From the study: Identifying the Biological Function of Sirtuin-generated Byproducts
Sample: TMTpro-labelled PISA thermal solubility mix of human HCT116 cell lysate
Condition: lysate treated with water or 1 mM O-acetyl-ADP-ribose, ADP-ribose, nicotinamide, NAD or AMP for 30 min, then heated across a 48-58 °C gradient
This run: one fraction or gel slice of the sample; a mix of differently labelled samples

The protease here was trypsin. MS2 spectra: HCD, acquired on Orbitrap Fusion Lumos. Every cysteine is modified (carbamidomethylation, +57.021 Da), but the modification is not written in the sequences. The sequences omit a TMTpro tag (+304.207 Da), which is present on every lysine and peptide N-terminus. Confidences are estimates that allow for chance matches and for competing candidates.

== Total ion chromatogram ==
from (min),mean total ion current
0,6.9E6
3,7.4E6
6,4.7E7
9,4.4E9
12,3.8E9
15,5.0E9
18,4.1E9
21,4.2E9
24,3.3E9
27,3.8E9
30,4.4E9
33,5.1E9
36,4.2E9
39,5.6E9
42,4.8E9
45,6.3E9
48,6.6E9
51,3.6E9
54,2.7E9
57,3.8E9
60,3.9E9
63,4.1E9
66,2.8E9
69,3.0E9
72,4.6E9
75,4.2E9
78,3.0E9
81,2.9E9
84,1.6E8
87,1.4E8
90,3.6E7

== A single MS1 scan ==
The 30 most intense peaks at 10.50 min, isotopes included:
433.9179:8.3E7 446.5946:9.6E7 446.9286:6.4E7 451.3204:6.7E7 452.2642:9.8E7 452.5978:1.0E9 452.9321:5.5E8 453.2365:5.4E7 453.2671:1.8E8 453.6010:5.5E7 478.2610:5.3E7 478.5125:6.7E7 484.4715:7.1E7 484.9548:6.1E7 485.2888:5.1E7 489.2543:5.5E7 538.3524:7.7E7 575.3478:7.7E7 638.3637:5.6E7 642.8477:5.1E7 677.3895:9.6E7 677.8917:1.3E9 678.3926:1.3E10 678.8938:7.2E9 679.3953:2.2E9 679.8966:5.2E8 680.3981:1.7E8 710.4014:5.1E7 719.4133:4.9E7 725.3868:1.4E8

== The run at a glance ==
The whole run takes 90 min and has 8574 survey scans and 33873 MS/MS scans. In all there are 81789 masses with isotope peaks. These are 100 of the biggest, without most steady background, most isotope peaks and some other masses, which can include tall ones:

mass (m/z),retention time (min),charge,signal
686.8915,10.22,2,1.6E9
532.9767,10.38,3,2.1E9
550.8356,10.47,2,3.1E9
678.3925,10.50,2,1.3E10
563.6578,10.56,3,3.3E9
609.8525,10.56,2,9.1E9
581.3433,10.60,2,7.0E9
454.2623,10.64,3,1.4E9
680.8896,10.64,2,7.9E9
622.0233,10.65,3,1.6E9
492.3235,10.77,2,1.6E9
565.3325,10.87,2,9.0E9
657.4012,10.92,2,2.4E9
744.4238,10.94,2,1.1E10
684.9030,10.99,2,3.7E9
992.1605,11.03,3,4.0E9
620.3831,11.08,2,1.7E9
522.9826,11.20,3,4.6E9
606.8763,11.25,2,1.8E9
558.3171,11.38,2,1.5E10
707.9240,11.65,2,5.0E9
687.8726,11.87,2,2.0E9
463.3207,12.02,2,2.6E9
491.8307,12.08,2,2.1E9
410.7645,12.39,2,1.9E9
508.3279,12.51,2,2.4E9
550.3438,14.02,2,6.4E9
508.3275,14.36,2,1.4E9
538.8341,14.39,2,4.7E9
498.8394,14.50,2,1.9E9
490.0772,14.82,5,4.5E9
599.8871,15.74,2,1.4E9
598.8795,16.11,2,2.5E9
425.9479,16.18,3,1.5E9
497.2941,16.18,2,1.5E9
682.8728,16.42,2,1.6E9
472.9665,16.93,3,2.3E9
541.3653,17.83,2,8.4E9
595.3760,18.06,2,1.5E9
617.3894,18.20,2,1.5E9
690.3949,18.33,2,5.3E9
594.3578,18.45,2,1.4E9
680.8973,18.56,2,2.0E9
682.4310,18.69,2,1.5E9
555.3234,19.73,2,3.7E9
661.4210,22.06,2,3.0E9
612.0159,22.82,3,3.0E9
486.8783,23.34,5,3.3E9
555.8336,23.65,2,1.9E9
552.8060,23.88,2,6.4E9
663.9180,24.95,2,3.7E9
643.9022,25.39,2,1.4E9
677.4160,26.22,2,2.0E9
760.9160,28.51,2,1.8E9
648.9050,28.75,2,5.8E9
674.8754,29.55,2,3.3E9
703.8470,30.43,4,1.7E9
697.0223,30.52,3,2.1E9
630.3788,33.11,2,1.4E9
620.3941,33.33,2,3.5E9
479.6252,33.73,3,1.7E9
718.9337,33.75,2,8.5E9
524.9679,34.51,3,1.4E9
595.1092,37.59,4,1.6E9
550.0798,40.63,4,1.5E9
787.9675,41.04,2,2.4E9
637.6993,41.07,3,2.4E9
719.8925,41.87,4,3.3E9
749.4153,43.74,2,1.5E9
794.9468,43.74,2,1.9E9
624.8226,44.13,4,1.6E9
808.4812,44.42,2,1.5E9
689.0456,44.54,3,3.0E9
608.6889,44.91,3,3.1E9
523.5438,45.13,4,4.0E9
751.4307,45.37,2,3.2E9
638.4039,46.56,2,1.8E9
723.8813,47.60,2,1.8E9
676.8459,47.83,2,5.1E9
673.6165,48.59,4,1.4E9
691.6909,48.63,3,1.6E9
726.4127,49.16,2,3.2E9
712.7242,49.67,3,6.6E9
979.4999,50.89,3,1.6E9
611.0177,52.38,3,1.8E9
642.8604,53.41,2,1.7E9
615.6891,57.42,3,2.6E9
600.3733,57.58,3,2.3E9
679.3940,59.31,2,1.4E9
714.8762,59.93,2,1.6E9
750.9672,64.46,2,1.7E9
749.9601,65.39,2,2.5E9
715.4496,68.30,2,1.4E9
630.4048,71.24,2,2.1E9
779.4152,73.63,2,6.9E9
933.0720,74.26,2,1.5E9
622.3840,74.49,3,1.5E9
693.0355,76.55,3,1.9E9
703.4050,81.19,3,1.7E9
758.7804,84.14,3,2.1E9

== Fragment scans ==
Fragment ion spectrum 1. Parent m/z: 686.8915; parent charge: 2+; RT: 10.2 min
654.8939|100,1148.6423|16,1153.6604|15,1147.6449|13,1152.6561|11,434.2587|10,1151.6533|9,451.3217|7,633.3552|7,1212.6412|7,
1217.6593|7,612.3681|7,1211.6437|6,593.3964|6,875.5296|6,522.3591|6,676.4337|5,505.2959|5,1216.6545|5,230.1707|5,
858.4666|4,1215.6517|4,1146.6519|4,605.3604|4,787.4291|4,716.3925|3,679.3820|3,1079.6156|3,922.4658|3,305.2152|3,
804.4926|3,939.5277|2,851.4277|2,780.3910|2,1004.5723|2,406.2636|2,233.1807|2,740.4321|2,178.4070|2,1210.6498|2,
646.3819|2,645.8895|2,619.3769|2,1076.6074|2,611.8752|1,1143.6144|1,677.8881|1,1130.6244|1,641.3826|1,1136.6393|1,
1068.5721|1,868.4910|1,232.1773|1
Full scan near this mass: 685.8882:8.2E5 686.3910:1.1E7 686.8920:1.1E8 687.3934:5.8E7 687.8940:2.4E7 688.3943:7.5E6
Suggested sequence: EAQM[Oxidation]AAK [99%]
Protein: Stathmin (STMN1, P16949)
Fragment assignments:
305.2152,intact tag
406.2636,a1
434.2587,b1
451.3217,y1
505.2959,b2
522.3591,y2
593.3964,y3
605.3604,a3
633.3552,b3
654.8939,precursor-CH4SO(2+)
676.4337,y4-CH4SO
677.8881,precursor-H2O(2+)
716.3925,b4-CH4SO
740.4321,y4
780.3910,b4
787.4291,b5-CH4SO
804.4926,y5-CH4SO
851.4277,b5
858.4666,b6-CH4SO
868.4910,y5
875.5296,y6-CH4SO
922.4658,b6
939.5277,y6

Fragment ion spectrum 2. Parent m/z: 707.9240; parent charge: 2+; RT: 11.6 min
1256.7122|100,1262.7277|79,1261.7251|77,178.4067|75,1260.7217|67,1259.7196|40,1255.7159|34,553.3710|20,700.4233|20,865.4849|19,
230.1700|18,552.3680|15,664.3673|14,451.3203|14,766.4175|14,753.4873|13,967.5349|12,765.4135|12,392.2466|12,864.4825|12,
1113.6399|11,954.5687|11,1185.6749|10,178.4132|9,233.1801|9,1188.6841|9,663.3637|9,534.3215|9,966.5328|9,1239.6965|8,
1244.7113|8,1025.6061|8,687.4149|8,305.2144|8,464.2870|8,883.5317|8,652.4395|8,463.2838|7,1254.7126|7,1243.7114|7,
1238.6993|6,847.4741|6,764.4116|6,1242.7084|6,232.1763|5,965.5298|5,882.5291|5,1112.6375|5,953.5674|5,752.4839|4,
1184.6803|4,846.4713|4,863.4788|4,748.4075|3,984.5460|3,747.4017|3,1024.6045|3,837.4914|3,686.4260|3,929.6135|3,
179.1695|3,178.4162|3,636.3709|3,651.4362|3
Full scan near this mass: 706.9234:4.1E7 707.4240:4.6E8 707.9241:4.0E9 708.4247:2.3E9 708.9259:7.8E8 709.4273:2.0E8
Suggested sequence: SAAETVTK [90%]
Protein: 10 kDa heat shock protein, mitochondrial (HSPE1, P61604)
Fragment assignments:
305.2144,intact tag
392.2466,b1
451.3203,y1
463.2838,b2
534.3215,b3
552.3680,y2
651.4362,y3
663.3637,b4
752.4839,y4
764.4116,b5
863.4788,b6

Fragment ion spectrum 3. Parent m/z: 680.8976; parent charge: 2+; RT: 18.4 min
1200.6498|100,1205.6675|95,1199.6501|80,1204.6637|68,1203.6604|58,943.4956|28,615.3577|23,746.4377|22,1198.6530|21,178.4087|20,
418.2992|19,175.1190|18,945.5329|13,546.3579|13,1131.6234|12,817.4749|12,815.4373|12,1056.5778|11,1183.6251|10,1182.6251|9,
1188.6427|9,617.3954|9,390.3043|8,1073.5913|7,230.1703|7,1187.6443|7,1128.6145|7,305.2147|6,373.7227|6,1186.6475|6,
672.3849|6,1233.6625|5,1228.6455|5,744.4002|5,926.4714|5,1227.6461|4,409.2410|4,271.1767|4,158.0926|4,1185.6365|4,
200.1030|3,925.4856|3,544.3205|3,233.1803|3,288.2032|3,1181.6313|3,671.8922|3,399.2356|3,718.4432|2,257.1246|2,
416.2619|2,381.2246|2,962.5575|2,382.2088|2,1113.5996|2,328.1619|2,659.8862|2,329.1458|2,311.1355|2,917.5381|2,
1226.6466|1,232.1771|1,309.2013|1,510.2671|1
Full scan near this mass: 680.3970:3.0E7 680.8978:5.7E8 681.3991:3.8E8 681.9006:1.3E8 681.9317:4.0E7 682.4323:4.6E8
Suggested sequence: LQAEAQQLR [99%]
Protein: Hsp90 co-chaperone Cdc37 (CDC37, Q16543)
Fragment assignments:
158.0926,y1-NH3
175.1190,y1
271.1767,y2-NH3
288.2032,y2
305.2147,intact tag
311.1355,int. QAE-H2O
328.1619,int. AQQ
329.1458,int. QAE
390.3043,a1
399.2356,y3-NH3
416.2619,y3
418.2992,b1
544.3205,y4
546.3579,b2
615.3577,y5
617.3954,b3
671.8922,precursor-H2O(2+)
672.3849,precursor-NH3(2+)
718.4432,a4
744.4002,y6
746.4377,b4
815.4373,y7
817.4749,b5
917.5381,a6
925.4856,y8-H2O
926.4714,y8-NH3
943.4956,y8
945.5329,b6
1073.5913,b7

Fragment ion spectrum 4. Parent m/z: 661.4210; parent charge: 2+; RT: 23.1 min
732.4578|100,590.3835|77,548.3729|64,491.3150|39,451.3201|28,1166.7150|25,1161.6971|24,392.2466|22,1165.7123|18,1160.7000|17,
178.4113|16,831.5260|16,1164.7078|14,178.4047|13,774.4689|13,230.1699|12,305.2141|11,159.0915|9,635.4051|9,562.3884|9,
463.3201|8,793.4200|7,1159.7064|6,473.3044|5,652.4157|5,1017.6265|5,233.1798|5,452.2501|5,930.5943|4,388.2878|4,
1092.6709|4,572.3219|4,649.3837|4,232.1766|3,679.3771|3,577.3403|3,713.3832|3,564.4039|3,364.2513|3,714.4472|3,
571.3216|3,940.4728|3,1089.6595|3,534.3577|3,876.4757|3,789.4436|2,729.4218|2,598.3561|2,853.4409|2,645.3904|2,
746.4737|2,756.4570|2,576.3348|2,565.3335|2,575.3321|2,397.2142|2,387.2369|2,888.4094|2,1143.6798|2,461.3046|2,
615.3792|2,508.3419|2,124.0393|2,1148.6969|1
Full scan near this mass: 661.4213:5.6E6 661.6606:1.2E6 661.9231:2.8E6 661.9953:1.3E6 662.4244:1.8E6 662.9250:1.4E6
Suggested sequence: TLAPSPK [80%]
Protein: Mitotic checkpoint serine/threonine-protein kinase BUB1 (BUB1, O43683), if the peptide is right
Fragment assignments:
305.2141,intact tag
451.3201,y1
548.3729,y2
562.3884,a3
590.3835,b3
635.4051,y3
652.4157,precursor-H2O(2+)
714.4472,y4-H2O
732.4578,y4
746.4737,a5
756.4570,b5-H2O
774.4689,b5

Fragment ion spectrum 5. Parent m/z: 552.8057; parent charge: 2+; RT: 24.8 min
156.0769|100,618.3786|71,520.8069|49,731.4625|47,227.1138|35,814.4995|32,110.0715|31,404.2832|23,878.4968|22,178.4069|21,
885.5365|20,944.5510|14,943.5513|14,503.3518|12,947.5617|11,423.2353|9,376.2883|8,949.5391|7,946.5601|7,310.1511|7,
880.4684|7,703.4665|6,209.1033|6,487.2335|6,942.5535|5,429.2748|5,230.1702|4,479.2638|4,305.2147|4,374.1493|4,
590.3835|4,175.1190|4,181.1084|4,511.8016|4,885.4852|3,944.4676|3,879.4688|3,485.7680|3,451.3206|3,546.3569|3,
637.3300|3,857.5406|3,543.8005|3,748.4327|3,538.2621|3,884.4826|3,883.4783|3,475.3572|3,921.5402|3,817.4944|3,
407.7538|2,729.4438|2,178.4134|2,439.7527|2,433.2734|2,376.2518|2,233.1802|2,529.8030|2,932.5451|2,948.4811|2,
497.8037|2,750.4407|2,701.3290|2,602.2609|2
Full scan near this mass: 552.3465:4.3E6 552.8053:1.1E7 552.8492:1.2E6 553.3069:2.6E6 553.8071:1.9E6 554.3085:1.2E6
Suggested sequence: VVDLM[Oxidation]AH [99%]
Protein: Glyceraldehyde-3-phosphate dehydrogenase (GAPDH, P04406)
Fragment assignments:
110.0715,imm(H)
156.0769,y1
209.1033,y2-H2O
227.1138,y2
305.2147,intact tag
310.1511,y3-CH4SO
374.1493,y3
376.2883,a1
404.2832,b1
423.2353,y4-CH4SO
475.3572,a2
487.2335,y4
503.3518,b2
520.8069,precursor-CH4SO(2+)
538.2621,y5-CH4SO
543.8005,precursor-H2O(2+)
590.3835,a3
602.2609,y5
618.3786,b3
637.3300,y6-CH4SO
701.3290,y6
703.4665,a4
731.4625,b4
814.4995,b5-CH4SO
878.4968,b5
885.5365,b6-CH4SO
921.5402,a6
949.5391,b6

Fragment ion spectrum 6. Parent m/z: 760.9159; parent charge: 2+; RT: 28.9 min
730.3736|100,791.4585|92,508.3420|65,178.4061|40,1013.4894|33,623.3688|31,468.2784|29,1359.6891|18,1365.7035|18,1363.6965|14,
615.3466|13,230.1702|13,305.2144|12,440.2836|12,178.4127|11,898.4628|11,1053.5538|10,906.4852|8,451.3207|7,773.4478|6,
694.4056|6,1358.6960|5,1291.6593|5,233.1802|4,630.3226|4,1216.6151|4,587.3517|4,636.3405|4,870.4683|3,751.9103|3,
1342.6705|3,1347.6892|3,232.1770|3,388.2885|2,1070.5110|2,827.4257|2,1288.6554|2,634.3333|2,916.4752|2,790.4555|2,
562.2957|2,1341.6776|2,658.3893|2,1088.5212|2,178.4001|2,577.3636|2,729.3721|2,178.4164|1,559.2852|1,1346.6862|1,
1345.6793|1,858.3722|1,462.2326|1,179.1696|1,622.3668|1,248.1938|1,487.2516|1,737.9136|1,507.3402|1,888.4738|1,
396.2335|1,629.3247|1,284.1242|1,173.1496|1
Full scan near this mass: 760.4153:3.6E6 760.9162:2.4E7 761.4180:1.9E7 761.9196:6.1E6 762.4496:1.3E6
Suggested sequence: YFDPAN[Deamidated]GK [99%]
Protein: Elongation factor 2 (EEF2, P13639)
Fragment assignments:
284.1242,int. DPA
305.2144,intact tag
396.2335,y5(2+)
440.2836,a1
451.3207,y1
468.2784,b1
508.3420,y2
587.3517,a2
615.3466,b2
623.3688,y3
694.4056,y4
730.3736,b3
751.9103,precursor-H2O(2+)
791.4585,y5
827.4257,b4
870.4683,a5
888.4738,y6-H2O
898.4628,b5
906.4852,y6
1013.4894,b6
1053.5538,y7
1070.5110,b7

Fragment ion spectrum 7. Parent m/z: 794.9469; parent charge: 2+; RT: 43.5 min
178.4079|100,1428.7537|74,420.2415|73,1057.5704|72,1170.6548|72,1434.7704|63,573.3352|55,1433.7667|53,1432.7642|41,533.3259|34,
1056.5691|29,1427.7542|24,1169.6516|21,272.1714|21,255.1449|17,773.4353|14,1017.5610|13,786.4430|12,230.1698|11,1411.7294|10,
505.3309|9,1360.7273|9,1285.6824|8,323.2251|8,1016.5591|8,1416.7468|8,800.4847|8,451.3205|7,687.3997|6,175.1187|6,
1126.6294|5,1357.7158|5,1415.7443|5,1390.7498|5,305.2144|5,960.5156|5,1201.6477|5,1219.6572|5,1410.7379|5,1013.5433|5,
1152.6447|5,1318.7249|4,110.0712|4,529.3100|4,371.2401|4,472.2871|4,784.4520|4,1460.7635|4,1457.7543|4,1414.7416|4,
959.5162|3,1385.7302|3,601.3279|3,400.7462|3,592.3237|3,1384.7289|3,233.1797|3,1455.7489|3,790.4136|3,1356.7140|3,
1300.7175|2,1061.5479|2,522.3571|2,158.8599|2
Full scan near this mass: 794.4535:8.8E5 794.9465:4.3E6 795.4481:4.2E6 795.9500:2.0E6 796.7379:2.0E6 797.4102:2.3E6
Suggested sequence: DIPGLTDTTVPR [99%]
Protein: Small ribosomal subunit protein eS6 (RPS6, P62753)
Fragment assignments:
175.1187,y1
255.1449,y2-NH3
272.1714,y2
305.2144,intact tag
371.2401,y3
420.2415,b1
472.2871,y4
505.3309,a2
533.3259,b2
573.3352,y5
687.3997,b4
800.4847,b5
959.5162,y9
1016.5591,b7
1056.5691,y10
1169.6516,y11

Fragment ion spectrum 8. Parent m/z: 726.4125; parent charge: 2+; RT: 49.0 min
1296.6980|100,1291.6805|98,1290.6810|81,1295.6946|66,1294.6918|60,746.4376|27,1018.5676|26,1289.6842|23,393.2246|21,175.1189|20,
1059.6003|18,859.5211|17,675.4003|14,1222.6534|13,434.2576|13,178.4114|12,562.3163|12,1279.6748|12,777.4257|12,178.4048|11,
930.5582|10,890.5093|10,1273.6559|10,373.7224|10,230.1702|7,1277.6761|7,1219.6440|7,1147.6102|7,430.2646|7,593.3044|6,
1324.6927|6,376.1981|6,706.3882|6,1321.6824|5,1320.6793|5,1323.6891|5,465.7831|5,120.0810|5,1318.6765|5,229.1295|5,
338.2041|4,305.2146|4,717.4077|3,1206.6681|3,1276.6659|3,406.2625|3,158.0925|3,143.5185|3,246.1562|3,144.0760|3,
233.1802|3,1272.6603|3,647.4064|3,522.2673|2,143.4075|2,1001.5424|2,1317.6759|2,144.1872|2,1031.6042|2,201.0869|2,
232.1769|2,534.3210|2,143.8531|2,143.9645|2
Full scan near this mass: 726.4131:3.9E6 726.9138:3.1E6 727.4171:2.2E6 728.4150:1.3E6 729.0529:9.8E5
Suggested sequence: EQLAIAEFAR [99%]
Protein: T-complex protein 1 subunit alpha (TCP1, P17987)
Fragment assignments:
120.0810,imm(F)
158.0925,y1-NH3
175.1189,y1
229.1295,y2-NH3
246.1562,y2
305.2146,intact tag
376.1981,y3-NH3
393.2246,y3
406.2625,a1
434.2576,b1
522.2673,y4
534.3210,a2
562.3163,b2
593.3044,y5
647.4064,a3
675.4003,b3
706.3882,y6
717.4077,precursor-H2O(2+)
746.4376,b4
777.4257,y7
859.5211,b5
890.5093,y8
930.5582,b6
1001.5424,y9-NH3
1018.5676,y9
1031.6042,a7
1059.6003,b7
1206.6681,b8

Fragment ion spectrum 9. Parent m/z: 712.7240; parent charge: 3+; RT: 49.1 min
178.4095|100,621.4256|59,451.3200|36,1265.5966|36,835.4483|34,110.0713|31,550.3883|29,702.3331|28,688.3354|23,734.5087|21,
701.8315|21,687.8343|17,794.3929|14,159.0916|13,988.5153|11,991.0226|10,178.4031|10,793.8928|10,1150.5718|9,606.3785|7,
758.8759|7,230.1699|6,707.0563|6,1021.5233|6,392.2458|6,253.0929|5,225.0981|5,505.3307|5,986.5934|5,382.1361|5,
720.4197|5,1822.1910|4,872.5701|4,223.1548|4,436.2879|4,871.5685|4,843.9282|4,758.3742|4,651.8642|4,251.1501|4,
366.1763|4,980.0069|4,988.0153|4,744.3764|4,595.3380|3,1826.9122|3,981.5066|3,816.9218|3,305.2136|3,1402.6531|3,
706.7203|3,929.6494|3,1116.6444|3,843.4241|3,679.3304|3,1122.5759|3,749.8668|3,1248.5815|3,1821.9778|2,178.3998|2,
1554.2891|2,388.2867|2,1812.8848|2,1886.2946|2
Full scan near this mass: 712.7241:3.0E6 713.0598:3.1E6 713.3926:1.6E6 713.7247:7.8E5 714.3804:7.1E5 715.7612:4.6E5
Suggested sequence: SLTNDWEDHLAVK [99%]
Protein: Heat shock protein HSP 90-alpha (HSP90AA1, P07900) (or a close relative)
Fragment assignments:
110.0713,imm(H)
159.0916,imm(W)
223.1548,int. HL-CO
225.0981,int. DH-CO
251.1501,int. HL
253.0929,int. DH
305.2136,intact tag
366.1763,int. DHL
382.1361,int. EDH
392.2458,b1
436.2879,y5(2+)
451.3200,y1
505.3307,b2
550.3883,y2
606.3785,b3
621.4256,y3
701.8315,b9(2+)
702.3331,b9(2+)+i
706.7203,precursor-H2O(3+)
707.0563,precursor-H2O(3+)+i
720.4197,b4
734.5087,y4
749.8668,b10-NH3(2+)
758.3742,b10(2+)
758.8759,b10(2+)+i
793.8928,b11(2+)
794.3929,b11(2+)+i
835.4483,b5
843.4241,b12(2+)
843.9282,b12(2+)+i
871.5685,y5
872.5701,y5+i
986.5934,y6
1021.5233,b6
1122.5759,a7
1150.5718,b7
1248.5815,b8-NH3
1265.5966,b8
1402.6531,b9

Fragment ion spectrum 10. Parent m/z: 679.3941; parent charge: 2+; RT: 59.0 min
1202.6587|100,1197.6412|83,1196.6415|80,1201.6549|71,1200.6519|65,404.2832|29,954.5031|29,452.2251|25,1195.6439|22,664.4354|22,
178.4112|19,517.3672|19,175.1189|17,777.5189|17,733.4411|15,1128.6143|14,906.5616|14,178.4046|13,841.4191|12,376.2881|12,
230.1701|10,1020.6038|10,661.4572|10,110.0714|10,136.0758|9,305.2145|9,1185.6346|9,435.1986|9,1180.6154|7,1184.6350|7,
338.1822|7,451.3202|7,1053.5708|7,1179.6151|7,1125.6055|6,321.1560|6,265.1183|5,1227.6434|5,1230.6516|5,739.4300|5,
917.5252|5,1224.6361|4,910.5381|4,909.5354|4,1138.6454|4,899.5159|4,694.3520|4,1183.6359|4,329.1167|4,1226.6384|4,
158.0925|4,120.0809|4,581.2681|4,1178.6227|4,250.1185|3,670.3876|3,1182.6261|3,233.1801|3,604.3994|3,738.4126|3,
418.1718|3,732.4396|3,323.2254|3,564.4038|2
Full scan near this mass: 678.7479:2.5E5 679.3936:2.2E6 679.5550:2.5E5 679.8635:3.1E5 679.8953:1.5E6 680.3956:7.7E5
Suggested sequence: VIFLENYR [99%]
Protein: Glycogen phosphorylase, brain form (PYGB, P11216) (or a close relative)
Fragment assignments:
120.0809,imm(F)
136.0758,imm(Y)
158.0925,y1-NH3
175.1189,y1
305.2145,intact tag
321.1560,y2-NH3
338.1822,y2
376.2881,a1
404.2832,b1
435.1986,y3-NH3
452.2251,y3
517.3672,b2
581.2681,y4
664.4354,b3
670.3876,precursor-H2O(2+)
694.3520,y5
777.5189,b4
841.4191,y6
906.5616,b5
954.5031,y7
1020.6038,b6

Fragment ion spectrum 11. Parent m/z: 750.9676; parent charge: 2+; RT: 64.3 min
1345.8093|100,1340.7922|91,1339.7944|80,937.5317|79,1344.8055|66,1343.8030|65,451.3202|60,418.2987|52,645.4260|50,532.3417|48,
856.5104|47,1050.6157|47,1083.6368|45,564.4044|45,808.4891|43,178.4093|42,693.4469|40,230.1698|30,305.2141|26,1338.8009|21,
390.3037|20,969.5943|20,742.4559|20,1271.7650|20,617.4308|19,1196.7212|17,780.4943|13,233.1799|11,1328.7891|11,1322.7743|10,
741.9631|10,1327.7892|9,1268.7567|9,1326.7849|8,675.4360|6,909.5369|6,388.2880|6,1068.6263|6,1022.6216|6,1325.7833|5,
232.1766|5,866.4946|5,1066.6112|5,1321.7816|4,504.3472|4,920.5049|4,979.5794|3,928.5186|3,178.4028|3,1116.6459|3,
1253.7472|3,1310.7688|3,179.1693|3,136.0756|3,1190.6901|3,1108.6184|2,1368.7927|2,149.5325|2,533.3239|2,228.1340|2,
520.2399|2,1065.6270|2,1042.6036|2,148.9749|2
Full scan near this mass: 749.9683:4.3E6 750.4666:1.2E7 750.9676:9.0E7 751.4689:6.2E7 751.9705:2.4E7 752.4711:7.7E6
Suggested sequence: LNLYELK [99%]
Protein: Proteasome subunit beta type-3 (PSMB3, P49720)
Fragment assignments:
136.0756,imm(Y)
228.1340,int. NL
305.2141,intact tag
390.3037,a1
418.2987,b1
451.3202,y1
504.3472,a2
520.2399,int. NLYE
532.3417,b2
564.4044,y2
617.4308,a3
645.4260,b3
675.4360,y3-H2O
693.4469,y3
741.9631,precursor-H2O(2+)
742.4559,precursor-NH3(2+)
780.4943,a4
808.4891,b4
856.5104,y4
909.5369,a5
920.5049,b5-NH3
937.5317,b5
969.5943,y5
1022.6216,a6
1050.6157,b6
1065.6270,y6-H2O
1066.6112,y6-NH3
1083.6368,y6

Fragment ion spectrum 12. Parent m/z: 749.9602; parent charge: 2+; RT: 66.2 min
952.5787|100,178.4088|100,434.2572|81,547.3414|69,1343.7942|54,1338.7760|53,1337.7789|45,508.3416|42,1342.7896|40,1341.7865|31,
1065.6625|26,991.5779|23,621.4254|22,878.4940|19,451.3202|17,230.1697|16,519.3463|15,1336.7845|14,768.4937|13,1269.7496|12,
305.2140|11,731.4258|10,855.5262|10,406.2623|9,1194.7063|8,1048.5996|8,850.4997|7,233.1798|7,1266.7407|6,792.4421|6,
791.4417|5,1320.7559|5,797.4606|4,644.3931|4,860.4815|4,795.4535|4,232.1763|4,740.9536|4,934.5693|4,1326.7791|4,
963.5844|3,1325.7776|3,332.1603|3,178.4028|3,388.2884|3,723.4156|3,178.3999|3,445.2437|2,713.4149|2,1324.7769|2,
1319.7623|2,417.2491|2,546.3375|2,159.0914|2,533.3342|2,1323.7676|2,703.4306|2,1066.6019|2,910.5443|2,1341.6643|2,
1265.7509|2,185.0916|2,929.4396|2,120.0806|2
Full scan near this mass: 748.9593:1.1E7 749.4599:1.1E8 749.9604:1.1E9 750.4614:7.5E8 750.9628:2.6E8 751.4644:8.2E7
Suggested sequence: ELPSFLGK [99%]
Protein: Protein S100-A4 (S100A4, P26447)
Fragment assignments:
120.0806,imm(F)
185.0916,int. PS
305.2140,intact tag
332.1603,int. PSF
406.2623,a1
434.2572,b1
445.2437,int. LPSF
451.3202,y1
508.3416,y2
519.3463,a2
533.3342,y7(2+)
547.3414,b2
621.4254,y3
644.3931,b3
703.4306,a4
713.4149,b4-H2O
731.4258,b4
740.9536,precursor-H2O(2+)
768.4937,y4
850.4997,a5
855.5262,y5
860.4815,b5-H2O
878.4940,b5
934.5693,y6-H2O
952.5787,y6
963.5844,a6
991.5779,b6
1048.5996,b7
1065.6625,y7

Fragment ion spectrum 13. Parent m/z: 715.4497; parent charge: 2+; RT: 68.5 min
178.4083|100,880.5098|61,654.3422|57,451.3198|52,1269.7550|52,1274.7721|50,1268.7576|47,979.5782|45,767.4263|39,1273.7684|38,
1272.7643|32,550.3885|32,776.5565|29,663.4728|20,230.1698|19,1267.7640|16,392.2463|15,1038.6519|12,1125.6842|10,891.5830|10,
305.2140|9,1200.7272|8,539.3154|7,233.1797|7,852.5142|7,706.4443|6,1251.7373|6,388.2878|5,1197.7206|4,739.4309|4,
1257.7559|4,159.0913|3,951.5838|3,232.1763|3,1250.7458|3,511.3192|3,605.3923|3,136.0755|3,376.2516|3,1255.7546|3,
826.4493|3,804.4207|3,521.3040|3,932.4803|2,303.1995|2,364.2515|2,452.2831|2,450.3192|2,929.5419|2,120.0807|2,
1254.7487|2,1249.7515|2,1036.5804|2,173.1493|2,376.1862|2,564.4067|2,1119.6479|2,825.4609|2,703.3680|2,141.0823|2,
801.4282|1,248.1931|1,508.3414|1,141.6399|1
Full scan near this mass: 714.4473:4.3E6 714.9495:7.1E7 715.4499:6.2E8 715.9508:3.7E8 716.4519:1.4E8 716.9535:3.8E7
Suggested sequence: SFDLLVK [99%]
Protein: Calcyclin-binding protein (CACYBP, Q9HB71)
Fragment assignments:
120.0807,imm(F)
305.2140,intact tag
364.2515,a1
376.1862,int. FDL
392.2463,b1
451.3198,y1
511.3192,a2
521.3040,b2-H2O
539.3154,b2
550.3885,y2
654.3422,b3
663.4728,y3
706.4443,precursor-H2O(2+)
739.4309,a4
767.4263,b4
776.5565,y4
852.5142,a5
880.5098,b5
891.5830,y5
951.5838,a6
979.5782,b6
1038.6519,y6

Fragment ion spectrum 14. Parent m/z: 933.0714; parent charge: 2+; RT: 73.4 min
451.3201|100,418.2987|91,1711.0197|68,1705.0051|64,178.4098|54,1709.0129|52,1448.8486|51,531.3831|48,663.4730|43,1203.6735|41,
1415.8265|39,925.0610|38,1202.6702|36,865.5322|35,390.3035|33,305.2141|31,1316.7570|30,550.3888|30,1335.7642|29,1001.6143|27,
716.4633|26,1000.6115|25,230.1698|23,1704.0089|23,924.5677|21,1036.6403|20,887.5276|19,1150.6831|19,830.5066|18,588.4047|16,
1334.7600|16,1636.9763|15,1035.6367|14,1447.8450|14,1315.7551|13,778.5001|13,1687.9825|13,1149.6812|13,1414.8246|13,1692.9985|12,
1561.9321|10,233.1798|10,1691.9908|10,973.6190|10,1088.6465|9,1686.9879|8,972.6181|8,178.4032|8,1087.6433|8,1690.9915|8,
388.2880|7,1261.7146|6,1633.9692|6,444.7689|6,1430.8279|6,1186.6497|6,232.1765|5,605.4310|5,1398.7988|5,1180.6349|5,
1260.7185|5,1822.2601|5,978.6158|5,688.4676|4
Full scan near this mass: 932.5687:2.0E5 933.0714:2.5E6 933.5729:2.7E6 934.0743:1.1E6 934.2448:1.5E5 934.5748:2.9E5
Suggested sequence: ILGQNGISDLVK [99%]
Protein: L-lactate dehydrogenase A chain (LDHA, P00338)
Fragment assignments:
305.2141,intact tag
390.3035,a1
418.2987,b1
451.3201,y1
531.3831,b2
550.3888,y2
588.4047,b3
663.4730,y3
688.4676,a4
716.4633,b4
778.5001,y4
830.5066,b5
865.5322,y5
887.5276,b6
972.6181,a7
978.6158,y6
1000.6115,b7
1001.6143,b7+i
1035.6367,y7
1087.6433,b8
1088.6465,b8+i
1149.6812,y8
1202.6702,b9
1203.6735,b9+i
1260.7185,y9-NH3
1261.7146,y9-NH3+i
1315.7551,b10
1316.7570,y10-H2O
1334.7600,y10
1414.8246,b11
1430.8279,y11-NH3
1447.8450,y11

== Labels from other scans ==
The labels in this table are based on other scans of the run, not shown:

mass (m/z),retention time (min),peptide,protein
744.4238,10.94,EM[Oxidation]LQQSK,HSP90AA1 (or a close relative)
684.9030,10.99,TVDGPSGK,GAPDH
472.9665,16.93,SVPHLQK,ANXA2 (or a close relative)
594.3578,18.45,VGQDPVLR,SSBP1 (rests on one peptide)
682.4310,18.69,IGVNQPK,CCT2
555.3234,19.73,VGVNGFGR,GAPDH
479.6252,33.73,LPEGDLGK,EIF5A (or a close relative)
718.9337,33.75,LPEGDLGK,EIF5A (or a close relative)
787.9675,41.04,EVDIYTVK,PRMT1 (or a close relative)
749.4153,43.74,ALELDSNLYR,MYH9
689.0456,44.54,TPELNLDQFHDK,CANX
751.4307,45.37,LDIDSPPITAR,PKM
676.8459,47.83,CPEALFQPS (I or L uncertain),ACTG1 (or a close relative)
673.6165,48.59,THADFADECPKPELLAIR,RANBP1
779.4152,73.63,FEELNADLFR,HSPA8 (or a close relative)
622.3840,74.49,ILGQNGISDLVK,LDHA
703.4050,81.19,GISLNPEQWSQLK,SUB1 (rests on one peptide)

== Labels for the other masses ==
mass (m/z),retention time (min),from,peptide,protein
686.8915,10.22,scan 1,EAQM[Oxidation]AAK,STMN1
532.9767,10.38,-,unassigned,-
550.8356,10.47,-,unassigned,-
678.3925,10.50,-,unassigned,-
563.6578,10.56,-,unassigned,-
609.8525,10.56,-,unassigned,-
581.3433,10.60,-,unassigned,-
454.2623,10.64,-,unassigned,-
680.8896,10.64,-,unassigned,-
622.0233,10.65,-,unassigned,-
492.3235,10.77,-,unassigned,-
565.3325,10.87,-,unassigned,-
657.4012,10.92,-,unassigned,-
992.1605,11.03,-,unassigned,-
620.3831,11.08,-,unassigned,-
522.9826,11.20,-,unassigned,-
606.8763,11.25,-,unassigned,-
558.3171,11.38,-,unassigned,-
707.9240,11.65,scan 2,SAAETVTK,HSPE1
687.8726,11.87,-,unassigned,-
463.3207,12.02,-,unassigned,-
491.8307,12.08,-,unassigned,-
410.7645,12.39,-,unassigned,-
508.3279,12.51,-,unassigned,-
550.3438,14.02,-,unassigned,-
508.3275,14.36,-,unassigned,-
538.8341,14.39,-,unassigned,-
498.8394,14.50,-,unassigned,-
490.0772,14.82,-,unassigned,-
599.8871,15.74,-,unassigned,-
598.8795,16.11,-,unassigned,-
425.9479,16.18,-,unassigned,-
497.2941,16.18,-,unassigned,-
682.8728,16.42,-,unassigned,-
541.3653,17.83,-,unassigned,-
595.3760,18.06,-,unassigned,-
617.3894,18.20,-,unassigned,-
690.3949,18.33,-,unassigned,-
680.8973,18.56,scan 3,LQAEAQQLR,CDC37
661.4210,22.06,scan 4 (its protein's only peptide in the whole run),TLAPSPK (uncertain),"BUB1, if the peptide is right (rests on one peptide)"
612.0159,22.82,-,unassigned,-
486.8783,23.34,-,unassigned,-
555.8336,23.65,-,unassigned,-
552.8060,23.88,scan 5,VVDLM[Oxidation]AH,GAPDH
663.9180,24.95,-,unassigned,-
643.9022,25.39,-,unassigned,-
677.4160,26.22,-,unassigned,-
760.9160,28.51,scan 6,YFDPAN[Deamidated]GK,EEF2
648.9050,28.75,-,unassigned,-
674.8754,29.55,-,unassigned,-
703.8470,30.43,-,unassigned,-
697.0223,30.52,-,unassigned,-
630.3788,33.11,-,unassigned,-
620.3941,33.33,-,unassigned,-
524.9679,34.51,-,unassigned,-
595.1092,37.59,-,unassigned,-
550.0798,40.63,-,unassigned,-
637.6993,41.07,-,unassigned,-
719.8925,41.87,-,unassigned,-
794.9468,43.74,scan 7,DIPGLTDTTVPR,RPS6
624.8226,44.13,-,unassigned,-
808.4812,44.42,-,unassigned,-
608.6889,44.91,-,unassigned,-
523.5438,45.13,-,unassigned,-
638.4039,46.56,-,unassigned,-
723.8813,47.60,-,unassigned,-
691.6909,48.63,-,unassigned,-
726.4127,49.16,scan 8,EQLAIAEFAR,TCP1
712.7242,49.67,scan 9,SLTNDWEDHLAVK,HSP90AA1 (or a close relative)
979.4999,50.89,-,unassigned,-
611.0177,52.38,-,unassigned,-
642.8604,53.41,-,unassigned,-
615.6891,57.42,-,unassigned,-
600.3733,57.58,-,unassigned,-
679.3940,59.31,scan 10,VIFLENYR,PYGB (or a close relative)
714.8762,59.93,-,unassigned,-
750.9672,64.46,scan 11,LNLYELK,PSMB3
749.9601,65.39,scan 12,ELPSFLGK,S100A4
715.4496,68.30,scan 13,SFDLLVK,CACYBP
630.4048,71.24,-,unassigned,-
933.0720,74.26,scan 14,ILGQNGISDLVK,LDHA
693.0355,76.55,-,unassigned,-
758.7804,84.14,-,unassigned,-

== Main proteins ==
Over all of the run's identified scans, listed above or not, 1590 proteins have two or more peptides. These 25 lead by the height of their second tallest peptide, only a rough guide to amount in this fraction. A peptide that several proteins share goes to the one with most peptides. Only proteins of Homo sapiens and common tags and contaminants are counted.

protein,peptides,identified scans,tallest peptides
"Heat shock protein HSP 90-alpha (HSP90AA1, P07900)",33,162,1.1E10 6.6E9 1.3E9
"Glyceraldehyde-3-phosphate dehydrogenase (GAPDH, P04406)",21,50,6.4E9 3.7E9 3.7E9
"Prostaglandin E synthase 3 (PTGES3, Q15185)",6,18,1.6E9 1.5E9 8.2E8
"Alpha-1-antiproteinase (SERPINA1, P34955, Bos taurus), a common contaminant",10,15,1.3E9 1.0E9 1.0E9
"Heat shock 70 kDa protein 1A (HSPA1A, P0DMV8)",5,10,1.1E9 8.9E8 9.3E6
"Pyruvate kinase PKM (PKM, P14618)",30,58,3.2E9 8.6E8 8.0E7
"T-complex protein 1 subunit alpha (TCP1, P17987)",15,36,3.2E9 7.9E8 7.4E8
"Stress-induced-phosphoprotein 1 (STIP1, P31948)",16,32,9.8E8 6.6E8 6.1E8
"Nucleoside diphosphate kinase A (NME1, P15531)",11,15,1.3E9 6.5E8 2.1E8
"Alpha-enolase (ENO1, P06733)",20,40,8.2E8 6.3E8 1.7E8
"Glycogen phosphorylase, brain form (PYGB, P11216)",10,10,1.4E9 6.2E8 1.1E8
"Amino acid transporter heavy chain SLC3A2 (SLC3A2, P08195)",5,7,7.6E8 6.2E8 5.5E7
"Albumin (ALB, P02769, Bos taurus), a common contaminant",21,40,6.3E9 6.0E8 5.0E8
"Transketolase (TKT, P29401)",19,43,7.1E8 5.9E8 4.3E8
"T-complex protein 1 subunit beta (CCT2, P78371)",15,25,1.5E9 5.8E8 5.1E8
"Protease 1 (P15636, Achromobacter lyticus), a common contaminant",20,42,1.3E9 5.6E8 3.6E8
"Vinculin (VCL, P18206)",16,27,6.6E8 5.4E8 3.8E8
"Ran-specific GTPase-activating protein (RANBP1, P43487)",7,10,1.4E9 5.4E8 1.0E8
"Large ribosomal subunit protein eL8 (RPL7A, P62424)",4,4,8.7E8 5.1E8 1.6E7
"14-3-3 protein beta/alpha (YWHAB, P31946)",9,22,7.2E8 4.9E8 4.0E8
"Protein arginine N-methyltransferase 1 (PRMT1, Q99873)",7,9,2.4E9 4.9E8 1.3E8
"Lactoylglutathione lyase (GLO1, Q04760)",3,7,5.6E8 4.8E8 4.3E6
"Myosin-9 (MYH9, P35579)",15,20,1.5E9 4.7E8 1.3E8
"Tubulin beta-4A chain (TUBB4A, P04350)",21,42,8.8E8 4.4E8 2.4E8
"Proteasome activator complex subunit 1 (PSME1, Q06323)",3,9,7.4E8 4.4E8 3.7E7